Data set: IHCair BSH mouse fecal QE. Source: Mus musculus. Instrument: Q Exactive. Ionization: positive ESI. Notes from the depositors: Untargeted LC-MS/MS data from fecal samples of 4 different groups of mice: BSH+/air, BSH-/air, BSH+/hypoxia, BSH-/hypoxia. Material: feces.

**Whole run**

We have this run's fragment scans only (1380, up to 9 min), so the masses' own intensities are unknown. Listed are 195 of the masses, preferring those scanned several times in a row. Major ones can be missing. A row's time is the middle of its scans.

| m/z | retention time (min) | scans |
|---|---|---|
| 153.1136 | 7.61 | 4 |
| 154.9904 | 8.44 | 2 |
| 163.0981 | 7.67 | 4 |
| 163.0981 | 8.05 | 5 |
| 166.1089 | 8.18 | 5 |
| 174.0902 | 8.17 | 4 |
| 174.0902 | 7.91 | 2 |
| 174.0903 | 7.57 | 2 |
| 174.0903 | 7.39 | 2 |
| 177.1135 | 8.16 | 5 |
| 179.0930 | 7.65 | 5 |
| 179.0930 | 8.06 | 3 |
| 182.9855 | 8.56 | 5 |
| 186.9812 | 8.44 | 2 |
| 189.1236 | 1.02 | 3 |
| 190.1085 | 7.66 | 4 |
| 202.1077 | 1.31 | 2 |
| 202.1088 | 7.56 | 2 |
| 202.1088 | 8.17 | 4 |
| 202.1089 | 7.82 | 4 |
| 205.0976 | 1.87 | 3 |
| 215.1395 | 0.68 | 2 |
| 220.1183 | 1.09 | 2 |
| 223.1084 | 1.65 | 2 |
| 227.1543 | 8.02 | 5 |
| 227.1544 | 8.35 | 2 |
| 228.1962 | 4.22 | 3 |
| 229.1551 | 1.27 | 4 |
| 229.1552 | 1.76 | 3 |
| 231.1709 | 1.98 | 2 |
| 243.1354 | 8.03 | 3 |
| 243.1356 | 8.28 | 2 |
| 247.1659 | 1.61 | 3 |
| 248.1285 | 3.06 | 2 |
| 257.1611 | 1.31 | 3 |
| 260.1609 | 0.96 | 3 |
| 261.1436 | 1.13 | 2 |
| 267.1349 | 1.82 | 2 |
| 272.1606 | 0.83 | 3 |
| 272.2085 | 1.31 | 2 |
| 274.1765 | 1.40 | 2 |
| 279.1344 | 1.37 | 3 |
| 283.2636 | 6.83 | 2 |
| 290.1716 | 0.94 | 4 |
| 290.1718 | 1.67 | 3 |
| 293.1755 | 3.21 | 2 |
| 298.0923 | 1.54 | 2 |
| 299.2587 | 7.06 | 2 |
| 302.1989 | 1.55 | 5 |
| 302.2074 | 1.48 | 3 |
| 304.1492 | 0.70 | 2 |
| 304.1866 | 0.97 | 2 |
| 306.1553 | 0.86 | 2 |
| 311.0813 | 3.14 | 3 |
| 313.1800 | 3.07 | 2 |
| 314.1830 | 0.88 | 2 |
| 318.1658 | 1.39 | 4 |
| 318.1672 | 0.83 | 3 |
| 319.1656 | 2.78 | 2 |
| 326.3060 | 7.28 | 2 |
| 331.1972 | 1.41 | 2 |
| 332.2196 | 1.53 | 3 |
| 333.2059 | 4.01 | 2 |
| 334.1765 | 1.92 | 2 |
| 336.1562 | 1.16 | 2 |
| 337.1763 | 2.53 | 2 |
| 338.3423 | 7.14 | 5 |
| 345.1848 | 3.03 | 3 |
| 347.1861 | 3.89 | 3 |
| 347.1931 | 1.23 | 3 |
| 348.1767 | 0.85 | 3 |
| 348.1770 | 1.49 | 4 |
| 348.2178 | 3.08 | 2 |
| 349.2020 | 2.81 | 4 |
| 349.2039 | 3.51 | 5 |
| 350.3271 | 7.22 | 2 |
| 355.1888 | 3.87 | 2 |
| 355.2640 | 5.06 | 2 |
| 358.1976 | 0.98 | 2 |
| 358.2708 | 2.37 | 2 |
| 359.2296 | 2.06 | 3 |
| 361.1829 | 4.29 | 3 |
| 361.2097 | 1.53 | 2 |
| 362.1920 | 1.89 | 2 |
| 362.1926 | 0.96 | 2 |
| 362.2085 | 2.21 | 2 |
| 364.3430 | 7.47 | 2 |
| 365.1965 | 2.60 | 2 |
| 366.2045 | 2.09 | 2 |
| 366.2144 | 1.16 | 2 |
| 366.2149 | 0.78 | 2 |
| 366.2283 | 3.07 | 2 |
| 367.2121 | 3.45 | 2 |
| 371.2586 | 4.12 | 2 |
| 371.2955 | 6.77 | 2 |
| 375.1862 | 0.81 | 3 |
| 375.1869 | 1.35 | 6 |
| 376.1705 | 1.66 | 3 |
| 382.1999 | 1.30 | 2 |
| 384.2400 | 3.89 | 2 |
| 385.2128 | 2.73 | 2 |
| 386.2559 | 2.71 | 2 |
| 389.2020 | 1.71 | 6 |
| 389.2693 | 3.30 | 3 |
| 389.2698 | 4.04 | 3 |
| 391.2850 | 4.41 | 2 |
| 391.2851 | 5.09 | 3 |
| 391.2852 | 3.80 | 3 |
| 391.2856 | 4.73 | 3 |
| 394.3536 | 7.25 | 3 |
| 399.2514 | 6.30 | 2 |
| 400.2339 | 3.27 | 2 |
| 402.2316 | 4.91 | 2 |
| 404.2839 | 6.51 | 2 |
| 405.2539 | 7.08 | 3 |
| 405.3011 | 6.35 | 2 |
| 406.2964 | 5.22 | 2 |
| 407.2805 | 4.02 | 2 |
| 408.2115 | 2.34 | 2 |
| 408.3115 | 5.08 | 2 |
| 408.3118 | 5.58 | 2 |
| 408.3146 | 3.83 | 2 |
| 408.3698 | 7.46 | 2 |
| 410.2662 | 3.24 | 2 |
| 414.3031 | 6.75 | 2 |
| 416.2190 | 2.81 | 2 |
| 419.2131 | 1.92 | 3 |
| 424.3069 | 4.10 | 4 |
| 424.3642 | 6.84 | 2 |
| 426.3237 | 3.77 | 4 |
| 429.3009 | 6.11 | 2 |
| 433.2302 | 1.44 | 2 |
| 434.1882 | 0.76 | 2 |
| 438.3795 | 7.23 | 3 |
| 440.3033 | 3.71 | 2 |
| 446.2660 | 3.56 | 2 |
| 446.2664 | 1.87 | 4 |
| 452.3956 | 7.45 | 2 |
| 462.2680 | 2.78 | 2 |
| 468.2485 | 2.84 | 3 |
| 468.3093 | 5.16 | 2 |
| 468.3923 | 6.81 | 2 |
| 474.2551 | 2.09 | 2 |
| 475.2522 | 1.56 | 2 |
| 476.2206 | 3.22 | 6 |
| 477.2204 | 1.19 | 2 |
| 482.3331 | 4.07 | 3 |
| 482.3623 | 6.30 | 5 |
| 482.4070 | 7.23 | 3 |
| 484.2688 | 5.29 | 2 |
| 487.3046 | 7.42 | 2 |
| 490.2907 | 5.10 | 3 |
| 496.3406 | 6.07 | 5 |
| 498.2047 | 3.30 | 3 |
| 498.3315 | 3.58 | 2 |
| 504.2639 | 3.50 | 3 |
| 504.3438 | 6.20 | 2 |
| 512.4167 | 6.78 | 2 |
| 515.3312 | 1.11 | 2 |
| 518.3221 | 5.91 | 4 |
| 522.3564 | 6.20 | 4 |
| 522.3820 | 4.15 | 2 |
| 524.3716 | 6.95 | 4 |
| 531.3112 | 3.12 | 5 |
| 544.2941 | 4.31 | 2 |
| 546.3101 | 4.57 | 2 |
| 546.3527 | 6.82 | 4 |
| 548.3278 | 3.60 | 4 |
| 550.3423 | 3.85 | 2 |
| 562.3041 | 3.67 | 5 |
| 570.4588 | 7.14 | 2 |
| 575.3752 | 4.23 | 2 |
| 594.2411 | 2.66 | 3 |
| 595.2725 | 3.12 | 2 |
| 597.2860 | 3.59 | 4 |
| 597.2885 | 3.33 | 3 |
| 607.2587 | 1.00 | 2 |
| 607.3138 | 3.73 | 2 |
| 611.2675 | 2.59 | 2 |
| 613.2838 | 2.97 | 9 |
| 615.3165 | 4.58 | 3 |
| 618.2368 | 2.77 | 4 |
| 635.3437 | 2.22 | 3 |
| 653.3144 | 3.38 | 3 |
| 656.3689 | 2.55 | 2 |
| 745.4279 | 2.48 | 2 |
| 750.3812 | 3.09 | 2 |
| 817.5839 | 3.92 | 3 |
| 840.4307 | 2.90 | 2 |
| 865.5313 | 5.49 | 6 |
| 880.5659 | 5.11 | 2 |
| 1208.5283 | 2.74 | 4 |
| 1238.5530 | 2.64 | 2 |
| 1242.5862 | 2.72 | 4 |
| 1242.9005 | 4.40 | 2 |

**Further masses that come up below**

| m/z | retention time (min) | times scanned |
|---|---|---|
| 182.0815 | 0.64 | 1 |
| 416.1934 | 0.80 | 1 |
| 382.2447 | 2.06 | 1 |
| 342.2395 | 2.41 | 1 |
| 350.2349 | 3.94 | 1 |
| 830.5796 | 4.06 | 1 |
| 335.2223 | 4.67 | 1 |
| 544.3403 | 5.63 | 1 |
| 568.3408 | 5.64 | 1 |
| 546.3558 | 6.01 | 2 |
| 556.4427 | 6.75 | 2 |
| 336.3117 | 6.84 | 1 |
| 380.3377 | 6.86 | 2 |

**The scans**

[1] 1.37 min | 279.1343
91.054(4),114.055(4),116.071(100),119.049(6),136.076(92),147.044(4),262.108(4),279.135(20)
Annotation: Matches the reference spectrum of tyrosyl-proline. Formula C14H18N2O4, ion [M+H]+, structure NC(Cc1ccc(O)cc1)C(=O)N1CCCC1C(=O)O. Regioisomers cannot be ruled out by MS2. (Carboxylic acids and derivatives).
Fragment ions: 279.135 precursor | 262.108 C14H16NO4+ loss of NH3 | 147.044 C9H7O2+ | 136.076 C8H10NO+ tyrosine immonium | 119.049 C8H7O+ | 116.071 C5H10NO2+ (*N1CCCC1C(=O)O) | 114.055 C5H8NO2+ (*N1CCCC1C(=O)O) | 91.054 C7H7+ benzyl/tropylium

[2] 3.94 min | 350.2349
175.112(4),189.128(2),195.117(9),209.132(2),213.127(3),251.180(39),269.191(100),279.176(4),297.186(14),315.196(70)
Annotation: [M+NH4]+ of C20H28O4; a weak lead is CC(C)(O)c1ccc2c(c1)C(O)CC1C(C)(C(=O)O)CCCC21C or something close to it.
Fragment ions: 315.196 C20H27O3+ loss of H2O + NH3 | 297.186 C20H25O2+ loss of 2 H2O + NH3 | 269.191 C19H25O+ | 251.180 C19H23+ | 175.112 C12H15O+
Candidates for C20H28O4 [M+NH4]+, with the chance of each: CC(C)(O)c1ccc2c(c1)C(O)CC1C(C)(C(=O)O)CCCC21C, p=27% | CC(CO)c1ccc2c(c1)C(O)CC1C(C)(C(=O)O)CCCC21C, p=12% | 1beta,7beta-Dihydroxydehydroabietic acid, CC(C)c1ccc2c(c1)C(O)CC1C(C)(C(=O)O)CCC(O)C21C, p=5% | CC(C)(O)c1ccc2c(c1)CCC1C(C)(C(=O)O)CCC(O)C21C, p=3% | CC(O)(CO)c1ccc2c(c1)CCC1C(C)(C(=O)O)CCCC21C, p=3% | other, p=50%

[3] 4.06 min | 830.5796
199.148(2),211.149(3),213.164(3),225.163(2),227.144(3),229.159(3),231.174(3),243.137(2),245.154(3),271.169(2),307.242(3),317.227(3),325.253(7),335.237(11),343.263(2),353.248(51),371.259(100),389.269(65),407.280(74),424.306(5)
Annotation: [2M+NH4]+ of C24H38O5; a weak lead is CC(CCC(=O)O)C1CCC2C3C(=O)C(O)C4CC(O)CCC4(C)C3CCC12C or something close to it. Likely class: Steroids and steroid derivatives. This ion alone may not settle the call.
Fragment ions: 424.306 C24H42NO5+ | 407.280 C24H39O5+ | 389.269 C24H37O4+ | 371.259 C24H35O3+ | 353.248 C24H33O2+ | 335.237 C24H31O+ | 325.253 C23H33O+

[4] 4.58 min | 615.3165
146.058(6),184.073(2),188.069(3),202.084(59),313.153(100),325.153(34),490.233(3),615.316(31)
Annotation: Likely Urobilinogen, CCC1=C(C)C(Cc2[nH]c(Cc3[nH]c(CC4NC(=O)C(C)=C4CC)c(C)c3CCC(=O)O)c(CCC(=O)O)c2C)NC1=O (C33H44N4O6, [M+Na]+). Likely class: Tetrapyrroles and derivatives.
Fragment ions: 615.316 precursor | 313.153 C16H22N2NaO3+ | 202.084 C10H13NNaO2+ | 146.058 C7H9NNaO+
Candidates for C33H44N4O6 [M+Na]+, with the chance of each: Urobilinogen, CCC1=C(C)C(Cc2[nH]c(Cc3[nH]c(CC4NC(=O)C(C)=C4CC)c(C)c3CCC(=O)O)c(CCC(=O)O)c2C)NC1=O, p=74% | CCC1=C(C)C(Cc2[nH]c(Cc3[nH]c(CC4NC(=O)C(CC)=C4C)c(C)c3CCC(=O)O)c(CCC(=O)O)c2C)NC1=O, p=8% | other, p=18%

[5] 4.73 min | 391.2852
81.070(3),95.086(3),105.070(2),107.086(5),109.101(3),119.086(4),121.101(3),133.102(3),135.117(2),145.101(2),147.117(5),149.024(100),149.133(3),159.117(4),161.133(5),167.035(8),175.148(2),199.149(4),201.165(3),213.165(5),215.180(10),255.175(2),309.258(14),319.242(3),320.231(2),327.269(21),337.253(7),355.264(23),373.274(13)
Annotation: Formula C24H38O4, ion [M+H]+. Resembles 12-Ketolithocholic acid (CC(CCC(=O)O)C1CCC2C3CCC4CC(O)CCC4(C)C3CC(=O)C12C) but not peak for peak; possibly an isomer. Class: Steroids and steroid derivatives.
Fragment ions: 373.274 C24H37O3+ loss of H2O | 355.264 C24H35O2+ loss of 2 H2O | 337.253 C24H33O+ loss of 3 H2O | 327.269 C23H35O+ loss of CH2O2 + H2O | 319.242 C24H31+ | 309.258 C23H33+ | 215.180 C16H23+ | 213.165 C16H21+ | 201.165 C15H21+ | 199.149 C15H19+ | 167.035 C8H7O4+ | 161.133 C12H17+ | 159.117 C12H15+ | 149.133 C11H17+ | 149.024 C8H5O3+ | 147.117 C11H15+ | 145.101 C11H13+ | 133.102 C10H13+ | 121.101 C9H13+ | 119.086 C9H11+ | 109.101 C8H13+ | 107.086 C8H11+ | 105.070 C8H9+ | 95.086 C7H11+ | 81.070 C6H9+

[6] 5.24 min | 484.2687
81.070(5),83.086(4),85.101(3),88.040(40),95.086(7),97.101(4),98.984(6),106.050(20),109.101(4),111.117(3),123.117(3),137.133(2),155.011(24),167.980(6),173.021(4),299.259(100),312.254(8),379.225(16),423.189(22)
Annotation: A weak lead: LPS 15:0, C21H42NO9P, [M+H]+.
Fragment ions: 379.225 C18H36O6P+ | 312.254 C18H34NO3+ | 299.259 C18H35O3+ | 155.011 C3H8O5P+ | 106.050 C3H8NO3+ | 98.984 H4O4P+ | 95.086 C7H11+ | 88.040 C3H6NO2+ | 83.086 C6H11+ | 81.070 C6H9+

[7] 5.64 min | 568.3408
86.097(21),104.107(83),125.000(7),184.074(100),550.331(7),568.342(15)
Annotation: Fragments are those of a lysophosphatidylcholine. Mass fits LPC 22:6, C30H50NO7P, as [M+H]+. Double-bond position and branching are not determined.
Fragment ions: 568.342 precursor | 550.331 C30H49NO6P+ loss of H2O | 184.074 C5H15NO4P+ | 125.000 C2H6O4P+ | 104.107 C5H14NO+ | 86.097 C5H12N+

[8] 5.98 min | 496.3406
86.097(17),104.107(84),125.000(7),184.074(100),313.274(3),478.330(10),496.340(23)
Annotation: lysophosphatidylcholine; LPC 16:0; C24H50NO7P; [M+H]+. The spectrum gives chain length, not branching or attachment site.
Fragment ions: 496.340 precursor | 478.330 C24H49NO6P+ loss of H2O | 184.074 C5H15NO4P+ | 125.000 C2H6O4P+ | 104.107 C5H14NO+ | 86.097 C5H12N+

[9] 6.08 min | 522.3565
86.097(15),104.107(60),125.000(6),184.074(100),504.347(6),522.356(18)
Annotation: Lipid: LPC 18:1 (C26H52NO7P, [M+H]+).
Fragment ions: 522.356 precursor | 504.347 C26H51NO6P+ loss of H2O | 184.074 C5H15NO4P+ | 125.000 C2H6O4P+ | 104.107 C5H14NO+ | 86.097 C5H12N+

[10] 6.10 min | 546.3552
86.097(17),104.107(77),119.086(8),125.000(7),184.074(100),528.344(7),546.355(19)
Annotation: LPC 20:3, C28H52NO7P, [M+H]+; lysophosphatidylcholine by its class-specific fragments. Double-bond position and branching are not determined.
Fragment ions: 546.355 precursor | 528.344 C28H51NO6P+ loss of H2O | 184.074 C5H15NO4P+ | 125.000 C2H6O4P+ | 119.086 C9H11+ | 104.107 C5H14NO+ | 86.097 C5H12N+

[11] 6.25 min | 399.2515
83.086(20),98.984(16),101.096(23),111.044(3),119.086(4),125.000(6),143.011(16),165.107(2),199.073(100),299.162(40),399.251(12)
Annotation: [M+H]+, C18H39O7P, O(CCOCCCC)P(=O)(OCCOCCCC)OCCOCCCC, Tri(butoxyethyl)phosphate [level 2]. Class: Organic phosphoric acids and derivatives.
Fragment ions: 399.251 precursor | 299.162 C12H28O6P+ (*OP(=O)(OCCOCCCC)OCCOCCCC) | 199.073 C6H16O5P+ | 143.011 C2H8O5P+ | 125.000 C2H6O4P+ | 101.096 C6H13O+ (*CCOCCCC) | 98.984 H4O4P+ | 83.086 C6H11+

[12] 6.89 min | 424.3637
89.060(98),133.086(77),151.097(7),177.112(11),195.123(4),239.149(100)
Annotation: [M+NH4]+ of C22H46O6; probably Laureth-5, CCCCCCCCCCCCOCCOCCOCCOCCOCCO or a near isomer. Likely class: Organooxygen compounds.
Fragment ions: 239.149 C10H23O6+ | 151.097 C6H15O4+
Candidates for C22H46O6 [M+NH4]+, with the chance of each: Laureth-5, CCCCCCCCCCCCOCCOCCOCCOCCOCCO, p=49% | CCCCCCCCCCC(C)OCCOCCOCCOCCOCCO, p=17% | CCCCCCCCCC(CC)OCCOCCOCCOCCOCCO, p=9% | CCCCCCCC(CCCC)OCCOCCOCCOCCOCCO, p=4% | other, p=21%

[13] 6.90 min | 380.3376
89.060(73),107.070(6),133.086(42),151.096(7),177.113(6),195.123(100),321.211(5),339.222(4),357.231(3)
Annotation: [M+NH4]+ of C20H42O5; a weak lead is 3,6,9,12-Tetraoxatetracosan-1-ol, CCCCCCCCCCCCOCCOCCOCCOCCO or something close to it. Likely class: Organooxygen compounds.
Fragment ions: 195.123 C8H19O5+ | 151.096 C6H15O4+ | 107.070 C4H11O3+

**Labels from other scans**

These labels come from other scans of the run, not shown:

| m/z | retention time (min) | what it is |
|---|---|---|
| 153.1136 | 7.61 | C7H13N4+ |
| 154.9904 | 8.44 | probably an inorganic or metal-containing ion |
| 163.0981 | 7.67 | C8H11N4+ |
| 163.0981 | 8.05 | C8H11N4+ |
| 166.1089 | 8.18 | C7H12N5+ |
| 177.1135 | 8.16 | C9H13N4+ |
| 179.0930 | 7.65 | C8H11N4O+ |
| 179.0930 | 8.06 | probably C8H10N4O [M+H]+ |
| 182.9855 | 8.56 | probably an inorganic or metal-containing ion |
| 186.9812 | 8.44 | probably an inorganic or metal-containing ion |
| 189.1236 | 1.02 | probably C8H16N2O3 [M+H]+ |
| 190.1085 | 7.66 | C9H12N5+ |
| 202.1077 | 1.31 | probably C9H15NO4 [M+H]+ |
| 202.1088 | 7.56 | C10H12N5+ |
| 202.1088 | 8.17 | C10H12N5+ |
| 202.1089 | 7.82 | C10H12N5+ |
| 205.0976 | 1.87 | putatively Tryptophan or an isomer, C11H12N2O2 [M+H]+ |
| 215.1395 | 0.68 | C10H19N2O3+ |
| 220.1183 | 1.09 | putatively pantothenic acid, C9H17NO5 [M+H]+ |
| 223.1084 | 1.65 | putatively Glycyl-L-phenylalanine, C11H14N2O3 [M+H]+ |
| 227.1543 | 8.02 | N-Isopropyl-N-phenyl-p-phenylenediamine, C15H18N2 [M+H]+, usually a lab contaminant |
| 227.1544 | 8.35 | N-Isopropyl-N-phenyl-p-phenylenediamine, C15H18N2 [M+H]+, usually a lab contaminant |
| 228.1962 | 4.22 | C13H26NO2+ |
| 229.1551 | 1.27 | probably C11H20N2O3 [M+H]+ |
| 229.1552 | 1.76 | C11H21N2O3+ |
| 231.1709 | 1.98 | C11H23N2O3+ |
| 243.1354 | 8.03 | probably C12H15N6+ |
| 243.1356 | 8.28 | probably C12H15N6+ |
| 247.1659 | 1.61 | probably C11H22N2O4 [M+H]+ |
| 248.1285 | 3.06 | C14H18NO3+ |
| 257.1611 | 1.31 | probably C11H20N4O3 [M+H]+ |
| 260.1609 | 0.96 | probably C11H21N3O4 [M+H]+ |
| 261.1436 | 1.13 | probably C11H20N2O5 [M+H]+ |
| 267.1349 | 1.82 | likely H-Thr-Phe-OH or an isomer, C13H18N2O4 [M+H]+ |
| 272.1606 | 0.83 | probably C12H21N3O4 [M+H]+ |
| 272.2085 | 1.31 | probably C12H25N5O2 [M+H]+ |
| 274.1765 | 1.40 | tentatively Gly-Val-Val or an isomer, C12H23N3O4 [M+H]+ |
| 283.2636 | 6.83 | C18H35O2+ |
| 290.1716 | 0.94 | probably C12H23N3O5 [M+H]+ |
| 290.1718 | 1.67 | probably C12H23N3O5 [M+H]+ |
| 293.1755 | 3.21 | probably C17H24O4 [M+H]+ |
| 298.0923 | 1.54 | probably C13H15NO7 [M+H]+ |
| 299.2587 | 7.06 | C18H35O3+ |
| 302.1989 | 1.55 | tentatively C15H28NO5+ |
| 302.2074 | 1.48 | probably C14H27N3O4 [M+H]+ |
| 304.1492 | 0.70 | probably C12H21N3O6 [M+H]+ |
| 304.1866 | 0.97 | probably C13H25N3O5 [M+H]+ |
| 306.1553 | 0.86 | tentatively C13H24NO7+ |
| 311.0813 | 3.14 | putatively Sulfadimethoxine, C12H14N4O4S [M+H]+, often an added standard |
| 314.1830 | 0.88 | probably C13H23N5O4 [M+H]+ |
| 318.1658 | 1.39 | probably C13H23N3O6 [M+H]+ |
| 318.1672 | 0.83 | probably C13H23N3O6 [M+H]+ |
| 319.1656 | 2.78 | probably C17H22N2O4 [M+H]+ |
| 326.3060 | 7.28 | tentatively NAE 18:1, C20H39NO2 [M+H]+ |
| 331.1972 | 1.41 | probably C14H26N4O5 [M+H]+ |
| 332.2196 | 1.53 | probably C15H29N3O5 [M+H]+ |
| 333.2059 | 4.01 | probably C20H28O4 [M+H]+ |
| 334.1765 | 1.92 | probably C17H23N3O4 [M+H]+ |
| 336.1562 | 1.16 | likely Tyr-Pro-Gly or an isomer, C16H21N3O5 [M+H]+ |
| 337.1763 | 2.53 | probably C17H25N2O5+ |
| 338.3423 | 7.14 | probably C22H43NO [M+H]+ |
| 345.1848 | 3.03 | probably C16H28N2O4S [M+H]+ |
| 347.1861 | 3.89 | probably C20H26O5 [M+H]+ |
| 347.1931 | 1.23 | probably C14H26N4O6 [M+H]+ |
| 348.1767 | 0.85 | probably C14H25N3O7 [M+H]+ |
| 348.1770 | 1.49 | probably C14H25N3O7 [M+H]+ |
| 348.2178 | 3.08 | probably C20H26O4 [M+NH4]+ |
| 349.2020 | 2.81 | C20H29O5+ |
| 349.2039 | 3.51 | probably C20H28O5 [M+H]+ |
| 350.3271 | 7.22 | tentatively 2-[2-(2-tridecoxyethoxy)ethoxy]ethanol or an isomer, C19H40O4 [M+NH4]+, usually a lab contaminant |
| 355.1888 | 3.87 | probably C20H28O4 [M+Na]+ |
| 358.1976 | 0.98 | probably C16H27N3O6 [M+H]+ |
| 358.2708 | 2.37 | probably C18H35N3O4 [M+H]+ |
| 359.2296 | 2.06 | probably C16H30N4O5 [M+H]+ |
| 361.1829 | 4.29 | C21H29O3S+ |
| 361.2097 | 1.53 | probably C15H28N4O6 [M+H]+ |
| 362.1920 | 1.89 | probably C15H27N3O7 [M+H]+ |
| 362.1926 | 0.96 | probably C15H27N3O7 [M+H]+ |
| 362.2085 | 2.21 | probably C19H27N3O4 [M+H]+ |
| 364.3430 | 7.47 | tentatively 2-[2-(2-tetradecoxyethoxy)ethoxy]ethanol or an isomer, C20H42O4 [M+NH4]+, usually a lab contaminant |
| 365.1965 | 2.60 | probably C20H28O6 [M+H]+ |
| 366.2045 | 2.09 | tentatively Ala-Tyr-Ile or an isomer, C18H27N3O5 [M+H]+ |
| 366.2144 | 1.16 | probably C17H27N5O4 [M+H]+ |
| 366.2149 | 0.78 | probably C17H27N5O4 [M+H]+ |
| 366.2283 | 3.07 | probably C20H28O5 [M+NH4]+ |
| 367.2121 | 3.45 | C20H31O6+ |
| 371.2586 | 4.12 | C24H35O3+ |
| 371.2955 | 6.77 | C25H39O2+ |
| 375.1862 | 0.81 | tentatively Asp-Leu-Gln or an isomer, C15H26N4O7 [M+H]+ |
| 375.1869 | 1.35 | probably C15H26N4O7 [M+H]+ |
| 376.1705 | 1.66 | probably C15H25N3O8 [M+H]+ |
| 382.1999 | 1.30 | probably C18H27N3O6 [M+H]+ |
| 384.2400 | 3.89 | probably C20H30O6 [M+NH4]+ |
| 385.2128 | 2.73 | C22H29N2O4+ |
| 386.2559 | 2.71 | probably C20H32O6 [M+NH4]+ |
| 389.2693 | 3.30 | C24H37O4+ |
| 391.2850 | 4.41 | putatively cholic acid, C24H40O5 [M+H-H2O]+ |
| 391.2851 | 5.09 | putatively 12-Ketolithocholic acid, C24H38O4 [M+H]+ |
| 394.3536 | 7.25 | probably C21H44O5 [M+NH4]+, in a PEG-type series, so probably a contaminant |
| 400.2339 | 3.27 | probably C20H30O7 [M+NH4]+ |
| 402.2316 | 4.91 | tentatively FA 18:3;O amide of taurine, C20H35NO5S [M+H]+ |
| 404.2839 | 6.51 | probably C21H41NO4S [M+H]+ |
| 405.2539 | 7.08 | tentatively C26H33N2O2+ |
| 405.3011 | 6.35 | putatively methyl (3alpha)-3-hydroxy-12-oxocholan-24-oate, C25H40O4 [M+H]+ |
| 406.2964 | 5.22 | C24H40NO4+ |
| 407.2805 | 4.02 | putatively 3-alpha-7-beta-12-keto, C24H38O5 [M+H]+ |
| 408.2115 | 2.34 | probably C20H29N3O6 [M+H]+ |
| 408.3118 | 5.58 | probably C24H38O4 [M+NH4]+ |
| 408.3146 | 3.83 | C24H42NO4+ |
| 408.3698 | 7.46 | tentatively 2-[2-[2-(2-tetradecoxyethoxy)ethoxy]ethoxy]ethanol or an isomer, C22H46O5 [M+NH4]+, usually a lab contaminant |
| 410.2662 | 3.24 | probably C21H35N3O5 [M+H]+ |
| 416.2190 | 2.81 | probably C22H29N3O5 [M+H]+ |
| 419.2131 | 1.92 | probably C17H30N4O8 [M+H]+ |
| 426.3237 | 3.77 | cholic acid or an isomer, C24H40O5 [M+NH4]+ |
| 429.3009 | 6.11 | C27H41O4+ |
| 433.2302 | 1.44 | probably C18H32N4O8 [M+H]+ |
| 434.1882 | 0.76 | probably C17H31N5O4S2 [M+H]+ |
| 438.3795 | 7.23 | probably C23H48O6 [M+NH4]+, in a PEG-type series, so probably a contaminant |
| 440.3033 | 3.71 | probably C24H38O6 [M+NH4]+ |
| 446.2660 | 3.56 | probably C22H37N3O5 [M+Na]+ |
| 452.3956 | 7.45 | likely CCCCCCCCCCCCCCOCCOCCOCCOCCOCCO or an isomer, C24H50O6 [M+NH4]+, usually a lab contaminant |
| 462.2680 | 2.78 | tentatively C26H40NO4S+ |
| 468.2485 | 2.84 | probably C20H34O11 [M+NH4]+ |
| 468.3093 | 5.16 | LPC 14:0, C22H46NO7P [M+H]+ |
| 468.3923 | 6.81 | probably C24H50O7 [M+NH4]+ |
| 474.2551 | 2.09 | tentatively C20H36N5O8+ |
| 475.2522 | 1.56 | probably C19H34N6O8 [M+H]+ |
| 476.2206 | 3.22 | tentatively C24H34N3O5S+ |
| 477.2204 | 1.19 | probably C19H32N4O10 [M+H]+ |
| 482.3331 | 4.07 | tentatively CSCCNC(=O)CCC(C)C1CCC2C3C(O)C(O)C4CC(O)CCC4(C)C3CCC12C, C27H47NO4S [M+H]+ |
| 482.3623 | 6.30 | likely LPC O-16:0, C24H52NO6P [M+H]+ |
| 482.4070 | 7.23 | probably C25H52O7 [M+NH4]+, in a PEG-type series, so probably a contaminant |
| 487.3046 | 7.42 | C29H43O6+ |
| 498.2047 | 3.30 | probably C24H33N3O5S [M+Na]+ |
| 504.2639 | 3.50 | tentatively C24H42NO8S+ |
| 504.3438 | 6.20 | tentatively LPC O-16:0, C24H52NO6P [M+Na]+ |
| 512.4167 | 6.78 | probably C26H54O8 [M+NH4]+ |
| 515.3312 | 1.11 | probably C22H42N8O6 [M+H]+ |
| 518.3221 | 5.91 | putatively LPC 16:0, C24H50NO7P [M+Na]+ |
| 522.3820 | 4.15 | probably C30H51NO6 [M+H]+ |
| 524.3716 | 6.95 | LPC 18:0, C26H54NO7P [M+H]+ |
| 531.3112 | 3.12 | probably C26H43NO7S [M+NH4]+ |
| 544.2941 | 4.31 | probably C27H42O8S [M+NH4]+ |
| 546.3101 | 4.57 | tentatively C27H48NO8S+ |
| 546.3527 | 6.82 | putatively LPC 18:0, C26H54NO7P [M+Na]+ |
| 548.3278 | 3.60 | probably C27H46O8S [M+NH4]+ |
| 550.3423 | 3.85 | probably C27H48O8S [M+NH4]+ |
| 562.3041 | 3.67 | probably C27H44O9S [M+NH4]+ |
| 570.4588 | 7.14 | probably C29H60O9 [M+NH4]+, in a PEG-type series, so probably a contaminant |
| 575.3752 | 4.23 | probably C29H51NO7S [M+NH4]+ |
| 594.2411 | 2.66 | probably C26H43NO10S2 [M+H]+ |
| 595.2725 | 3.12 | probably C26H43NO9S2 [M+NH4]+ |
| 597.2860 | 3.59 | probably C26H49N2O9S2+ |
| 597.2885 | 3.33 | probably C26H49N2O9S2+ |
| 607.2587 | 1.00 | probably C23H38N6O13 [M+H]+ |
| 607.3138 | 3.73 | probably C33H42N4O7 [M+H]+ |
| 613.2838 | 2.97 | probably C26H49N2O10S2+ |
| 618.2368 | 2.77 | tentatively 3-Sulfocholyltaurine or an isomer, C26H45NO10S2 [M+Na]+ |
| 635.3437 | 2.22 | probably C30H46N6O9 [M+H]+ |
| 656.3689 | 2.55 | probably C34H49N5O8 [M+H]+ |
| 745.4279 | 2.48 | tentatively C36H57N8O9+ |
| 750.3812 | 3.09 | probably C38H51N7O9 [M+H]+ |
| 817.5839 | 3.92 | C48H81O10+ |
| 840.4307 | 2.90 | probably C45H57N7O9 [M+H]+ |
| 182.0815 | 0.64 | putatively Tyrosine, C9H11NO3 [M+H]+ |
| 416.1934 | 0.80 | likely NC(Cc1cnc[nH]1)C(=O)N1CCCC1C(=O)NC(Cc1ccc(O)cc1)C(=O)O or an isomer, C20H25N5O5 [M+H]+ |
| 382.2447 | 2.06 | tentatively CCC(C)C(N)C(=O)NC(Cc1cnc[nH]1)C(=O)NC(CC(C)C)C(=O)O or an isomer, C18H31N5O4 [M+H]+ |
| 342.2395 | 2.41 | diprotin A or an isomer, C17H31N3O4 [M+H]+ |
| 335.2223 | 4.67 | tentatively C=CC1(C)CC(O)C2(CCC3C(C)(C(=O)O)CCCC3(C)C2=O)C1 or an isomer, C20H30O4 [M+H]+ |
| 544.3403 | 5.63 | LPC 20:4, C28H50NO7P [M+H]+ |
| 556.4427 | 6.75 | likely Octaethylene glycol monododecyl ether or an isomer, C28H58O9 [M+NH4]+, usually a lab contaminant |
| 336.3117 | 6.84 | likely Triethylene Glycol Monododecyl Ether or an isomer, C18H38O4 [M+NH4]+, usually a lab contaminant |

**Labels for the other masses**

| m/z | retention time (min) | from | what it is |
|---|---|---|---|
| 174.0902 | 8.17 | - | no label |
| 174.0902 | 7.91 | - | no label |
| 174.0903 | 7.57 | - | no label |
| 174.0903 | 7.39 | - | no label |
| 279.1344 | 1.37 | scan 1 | putatively tyrosyl-proline, C14H18N2O4 [M+H]+ |
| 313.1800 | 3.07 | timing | probably [M+H-2H2O]+ of the molecule that gives 366.2283 (C20H28O5) |
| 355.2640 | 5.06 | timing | probably [M+H-2H2O]+ of the molecule that gives 391.2851 (putatively 12-Ketolithocholic acid) |
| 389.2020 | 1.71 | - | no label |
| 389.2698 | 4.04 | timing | probably [M+H-H2O]+ of the molecule that gives 407.2805 (putatively 3-alpha-7-beta-12-keto) |
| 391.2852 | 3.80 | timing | probably [M+H-H2O]+ of the molecule that gives 426.3237 (cholic acid or an isomer) |
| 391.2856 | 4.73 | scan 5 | tentatively 12-Ketolithocholic acid or an isomer, C24H38O4 [M+H]+ |
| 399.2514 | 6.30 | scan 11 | putatively Tri(butoxyethyl)phosphate, C18H39O7P [M+H]+, usually a lab contaminant |
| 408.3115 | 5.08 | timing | probably [M+NH4]+ of the molecule that gives 391.2851 (putatively 12-Ketolithocholic acid) |
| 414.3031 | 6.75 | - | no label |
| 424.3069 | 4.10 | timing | probably [M+NH4]+ of the molecule that gives 407.2805 (putatively 3-alpha-7-beta-12-keto) |
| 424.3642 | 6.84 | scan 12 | likely Laureth-5 or an isomer, C22H46O6 [M+NH4]+, usually a lab contaminant |
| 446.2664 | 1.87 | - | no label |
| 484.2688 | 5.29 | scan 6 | tentatively LPS 15:0, C21H42NO9P [M+H]+ |
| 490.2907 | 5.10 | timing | probably [M+Na]+ of the molecule that gives 468.3093 (LPC 14:0) |
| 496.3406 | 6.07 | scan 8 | LPC 16:0, C24H50NO7P [M+H]+ |
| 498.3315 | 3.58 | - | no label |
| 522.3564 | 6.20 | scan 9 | LPC 18:1, C26H52NO7P [M+H]+ |
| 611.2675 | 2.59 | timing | probably [M+NH4]+ of the molecule that gives 594.2411 (C26H43NO10S2) |
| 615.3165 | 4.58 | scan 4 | likely Urobilinogen, C33H44N4O6 [M+Na]+ |
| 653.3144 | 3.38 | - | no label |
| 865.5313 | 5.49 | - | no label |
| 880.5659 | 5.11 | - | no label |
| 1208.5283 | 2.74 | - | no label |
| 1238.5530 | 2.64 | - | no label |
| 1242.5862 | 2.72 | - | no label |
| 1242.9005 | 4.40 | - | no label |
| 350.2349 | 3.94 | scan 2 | tentatively CC(C)(O)c1ccc2c(c1)C(O)CC1C(C)(C(=O)O)CCCC21C or an isomer, C20H28O4 [M+NH4]+ |
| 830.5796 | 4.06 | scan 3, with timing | tentatively CC(CCC(=O)O)C1CCC2C3C(=O)C(O)C4CC(O)CCC4(C)C3CCC12C or an isomer, C24H38O5 [2M+NH4]+, though it may just be [2M+NH4]+ of the molecule that gives 407.2805 (putatively 3-alpha-7-beta-12-keto) |
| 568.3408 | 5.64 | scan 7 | LPC 22:6, C30H50NO7P [M+H]+ |
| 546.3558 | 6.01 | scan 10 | LPC 20:3, C28H52NO7P [M+H]+ |
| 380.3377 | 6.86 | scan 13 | tentatively 3,6,9,12-Tetraoxatetracosan-1-ol or an isomer, C20H42O5 [M+NH4]+, usually a lab contaminant |

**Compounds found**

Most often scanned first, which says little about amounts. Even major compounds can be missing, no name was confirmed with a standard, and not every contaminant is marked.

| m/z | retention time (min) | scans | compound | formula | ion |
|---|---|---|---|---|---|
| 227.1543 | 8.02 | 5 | N-Isopropyl-N-phenyl-p-phenylenediamine, usually a lab contaminant | C15H18N2 | [M+H]+ |
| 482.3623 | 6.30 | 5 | likely LPC O-16:0 | C24H52NO6P | [M+H]+ |
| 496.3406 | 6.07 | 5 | LPC 16:0 | C24H50NO7P | [M+H]+ |
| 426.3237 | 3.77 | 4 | cholic acid or an isomer | C24H40O5 | [M+NH4]+ |
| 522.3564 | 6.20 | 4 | LPC 18:1 | C26H52NO7P | [M+H]+ |
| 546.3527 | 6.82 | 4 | putatively LPC 18:0 | C26H54NO7P | [M+Na]+ |
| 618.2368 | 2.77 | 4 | tentatively 3-Sulfocholyltaurine or an isomer | C26H45NO10S2 | [M+Na]+ |
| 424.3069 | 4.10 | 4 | putatively 3-alpha-7-beta-12-keto | C24H38O5 | probably [M+NH4]+ |
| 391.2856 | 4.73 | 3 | tentatively 12-Ketolithocholic acid or an isomer | C24H38O4 | [M+H]+ |
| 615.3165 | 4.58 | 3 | likely Urobilinogen | C33H44N4O6 | [M+Na]+ |
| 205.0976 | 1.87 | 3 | putatively Tryptophan or an isomer | C11H12N2O2 | [M+H]+ |
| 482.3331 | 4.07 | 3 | tentatively CSCCNC(=O)CCC(C)C1CCC2C3C(O)C(O)C4CC(O)CCC4(C)C3CCC12C | C27H47NO4S | [M+H]+ |
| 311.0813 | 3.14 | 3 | putatively Sulfadimethoxine, often an added standard | C12H14N4O4S | [M+H]+ |
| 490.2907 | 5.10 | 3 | LPC 14:0 | C22H46NO7P | probably [M+Na]+ |
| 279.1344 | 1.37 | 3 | putatively tyrosyl-proline | C14H18N2O4 | [M+H]+ |
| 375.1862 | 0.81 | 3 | tentatively Asp-Leu-Gln or an isomer | C15H26N4O7 | [M+H]+ |
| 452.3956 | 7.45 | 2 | likely CCCCCCCCCCCCCCOCCOCCOCCOCCOCCO or an isomer, usually a lab contaminant | C24H50O6 | [M+NH4]+ |
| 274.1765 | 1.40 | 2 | tentatively Gly-Val-Val or an isomer | C12H23N3O4 | [M+H]+ |
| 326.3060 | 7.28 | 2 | tentatively NAE 18:1 | C20H39NO2 | [M+H]+ |
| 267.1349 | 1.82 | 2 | likely H-Thr-Phe-OH or an isomer | C13H18N2O4 | [M+H]+ |
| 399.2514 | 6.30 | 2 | putatively Tri(butoxyethyl)phosphate, usually a lab contaminant | C18H39O7P | [M+H]+ |
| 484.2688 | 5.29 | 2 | tentatively LPS 15:0 | C21H42NO9P | [M+H]+ |
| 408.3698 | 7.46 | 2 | tentatively 2-[2-[2-(2-tetradecoxyethoxy)ethoxy]ethoxy]ethanol or an isomer, usually a lab contaminant | C22H46O5 | [M+NH4]+ |
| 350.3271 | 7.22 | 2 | tentatively 2-[2-(2-tridecoxyethoxy)ethoxy]ethanol or an isomer, usually a lab contaminant | C19H40O4 | [M+NH4]+ |
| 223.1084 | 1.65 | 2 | putatively Glycyl-L-phenylalanine | C11H14N2O3 | [M+H]+ |
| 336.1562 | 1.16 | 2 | likely Tyr-Pro-Gly or an isomer | C16H21N3O5 | [M+H]+ |
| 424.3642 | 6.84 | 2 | likely Laureth-5 or an isomer, usually a lab contaminant | C22H46O6 | [M+NH4]+ |
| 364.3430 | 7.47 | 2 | tentatively 2-[2-(2-tetradecoxyethoxy)ethoxy]ethanol or an isomer, usually a lab contaminant | C20H42O4 | [M+NH4]+ |
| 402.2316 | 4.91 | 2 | tentatively FA 18:3;O amide of taurine | C20H35NO5S | [M+H]+ |
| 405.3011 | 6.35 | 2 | putatively methyl (3alpha)-3-hydroxy-12-oxocholan-24-oate | C25H40O4 | [M+H]+ |
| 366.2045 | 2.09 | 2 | tentatively Ala-Tyr-Ile or an isomer | C18H27N3O5 | [M+H]+ |
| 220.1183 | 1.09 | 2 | putatively pantothenic acid | C9H17NO5 | [M+H]+ |
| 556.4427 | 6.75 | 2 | likely Octaethylene glycol monododecyl ether or an isomer, usually a lab contaminant | C28H58O9 | [M+NH4]+ |
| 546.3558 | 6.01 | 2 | LPC 20:3 | C28H52NO7P | [M+H]+ |
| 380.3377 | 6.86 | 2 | tentatively 3,6,9,12-Tetraoxatetracosan-1-ol or an isomer, usually a lab contaminant | C20H42O5 | [M+NH4]+ |
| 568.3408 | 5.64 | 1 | LPC 22:6 | C30H50NO7P | [M+H]+ |
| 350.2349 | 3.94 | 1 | tentatively CC(C)(O)c1ccc2c(c1)C(O)CC1C(C)(C(=O)O)CCCC21C or an isomer | C20H28O4 | [M+NH4]+ |
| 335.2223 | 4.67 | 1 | tentatively C=CC1(C)CC(O)C2(CCC3C(C)(C(=O)O)CCCC3(C)C2=O)C1 or an isomer | C20H30O4 | [M+H]+ |
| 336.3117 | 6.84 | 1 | likely Triethylene Glycol Monododecyl Ether or an isomer, usually a lab contaminant | C18H38O4 | [M+NH4]+ |
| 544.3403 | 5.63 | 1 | LPC 20:4 | C28H50NO7P | [M+H]+ |
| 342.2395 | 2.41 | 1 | diprotin A or an isomer | C17H31N3O4 | [M+H]+ |
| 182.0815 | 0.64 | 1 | putatively Tyrosine | C9H11NO3 | [M+H]+ |
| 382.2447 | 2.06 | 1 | tentatively CCC(C)C(N)C(=O)NC(Cc1cnc[nH]1)C(=O)NC(CC(C)C)C(=O)O or an isomer | C18H31N5O4 | [M+H]+ |
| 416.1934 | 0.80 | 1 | likely NC(Cc1cnc[nH]1)C(=O)N1CCCC1C(=O)NC(Cc1ccc(O)cc1)C(=O)O or an isomer | C20H25N5O5 | [M+H]+ |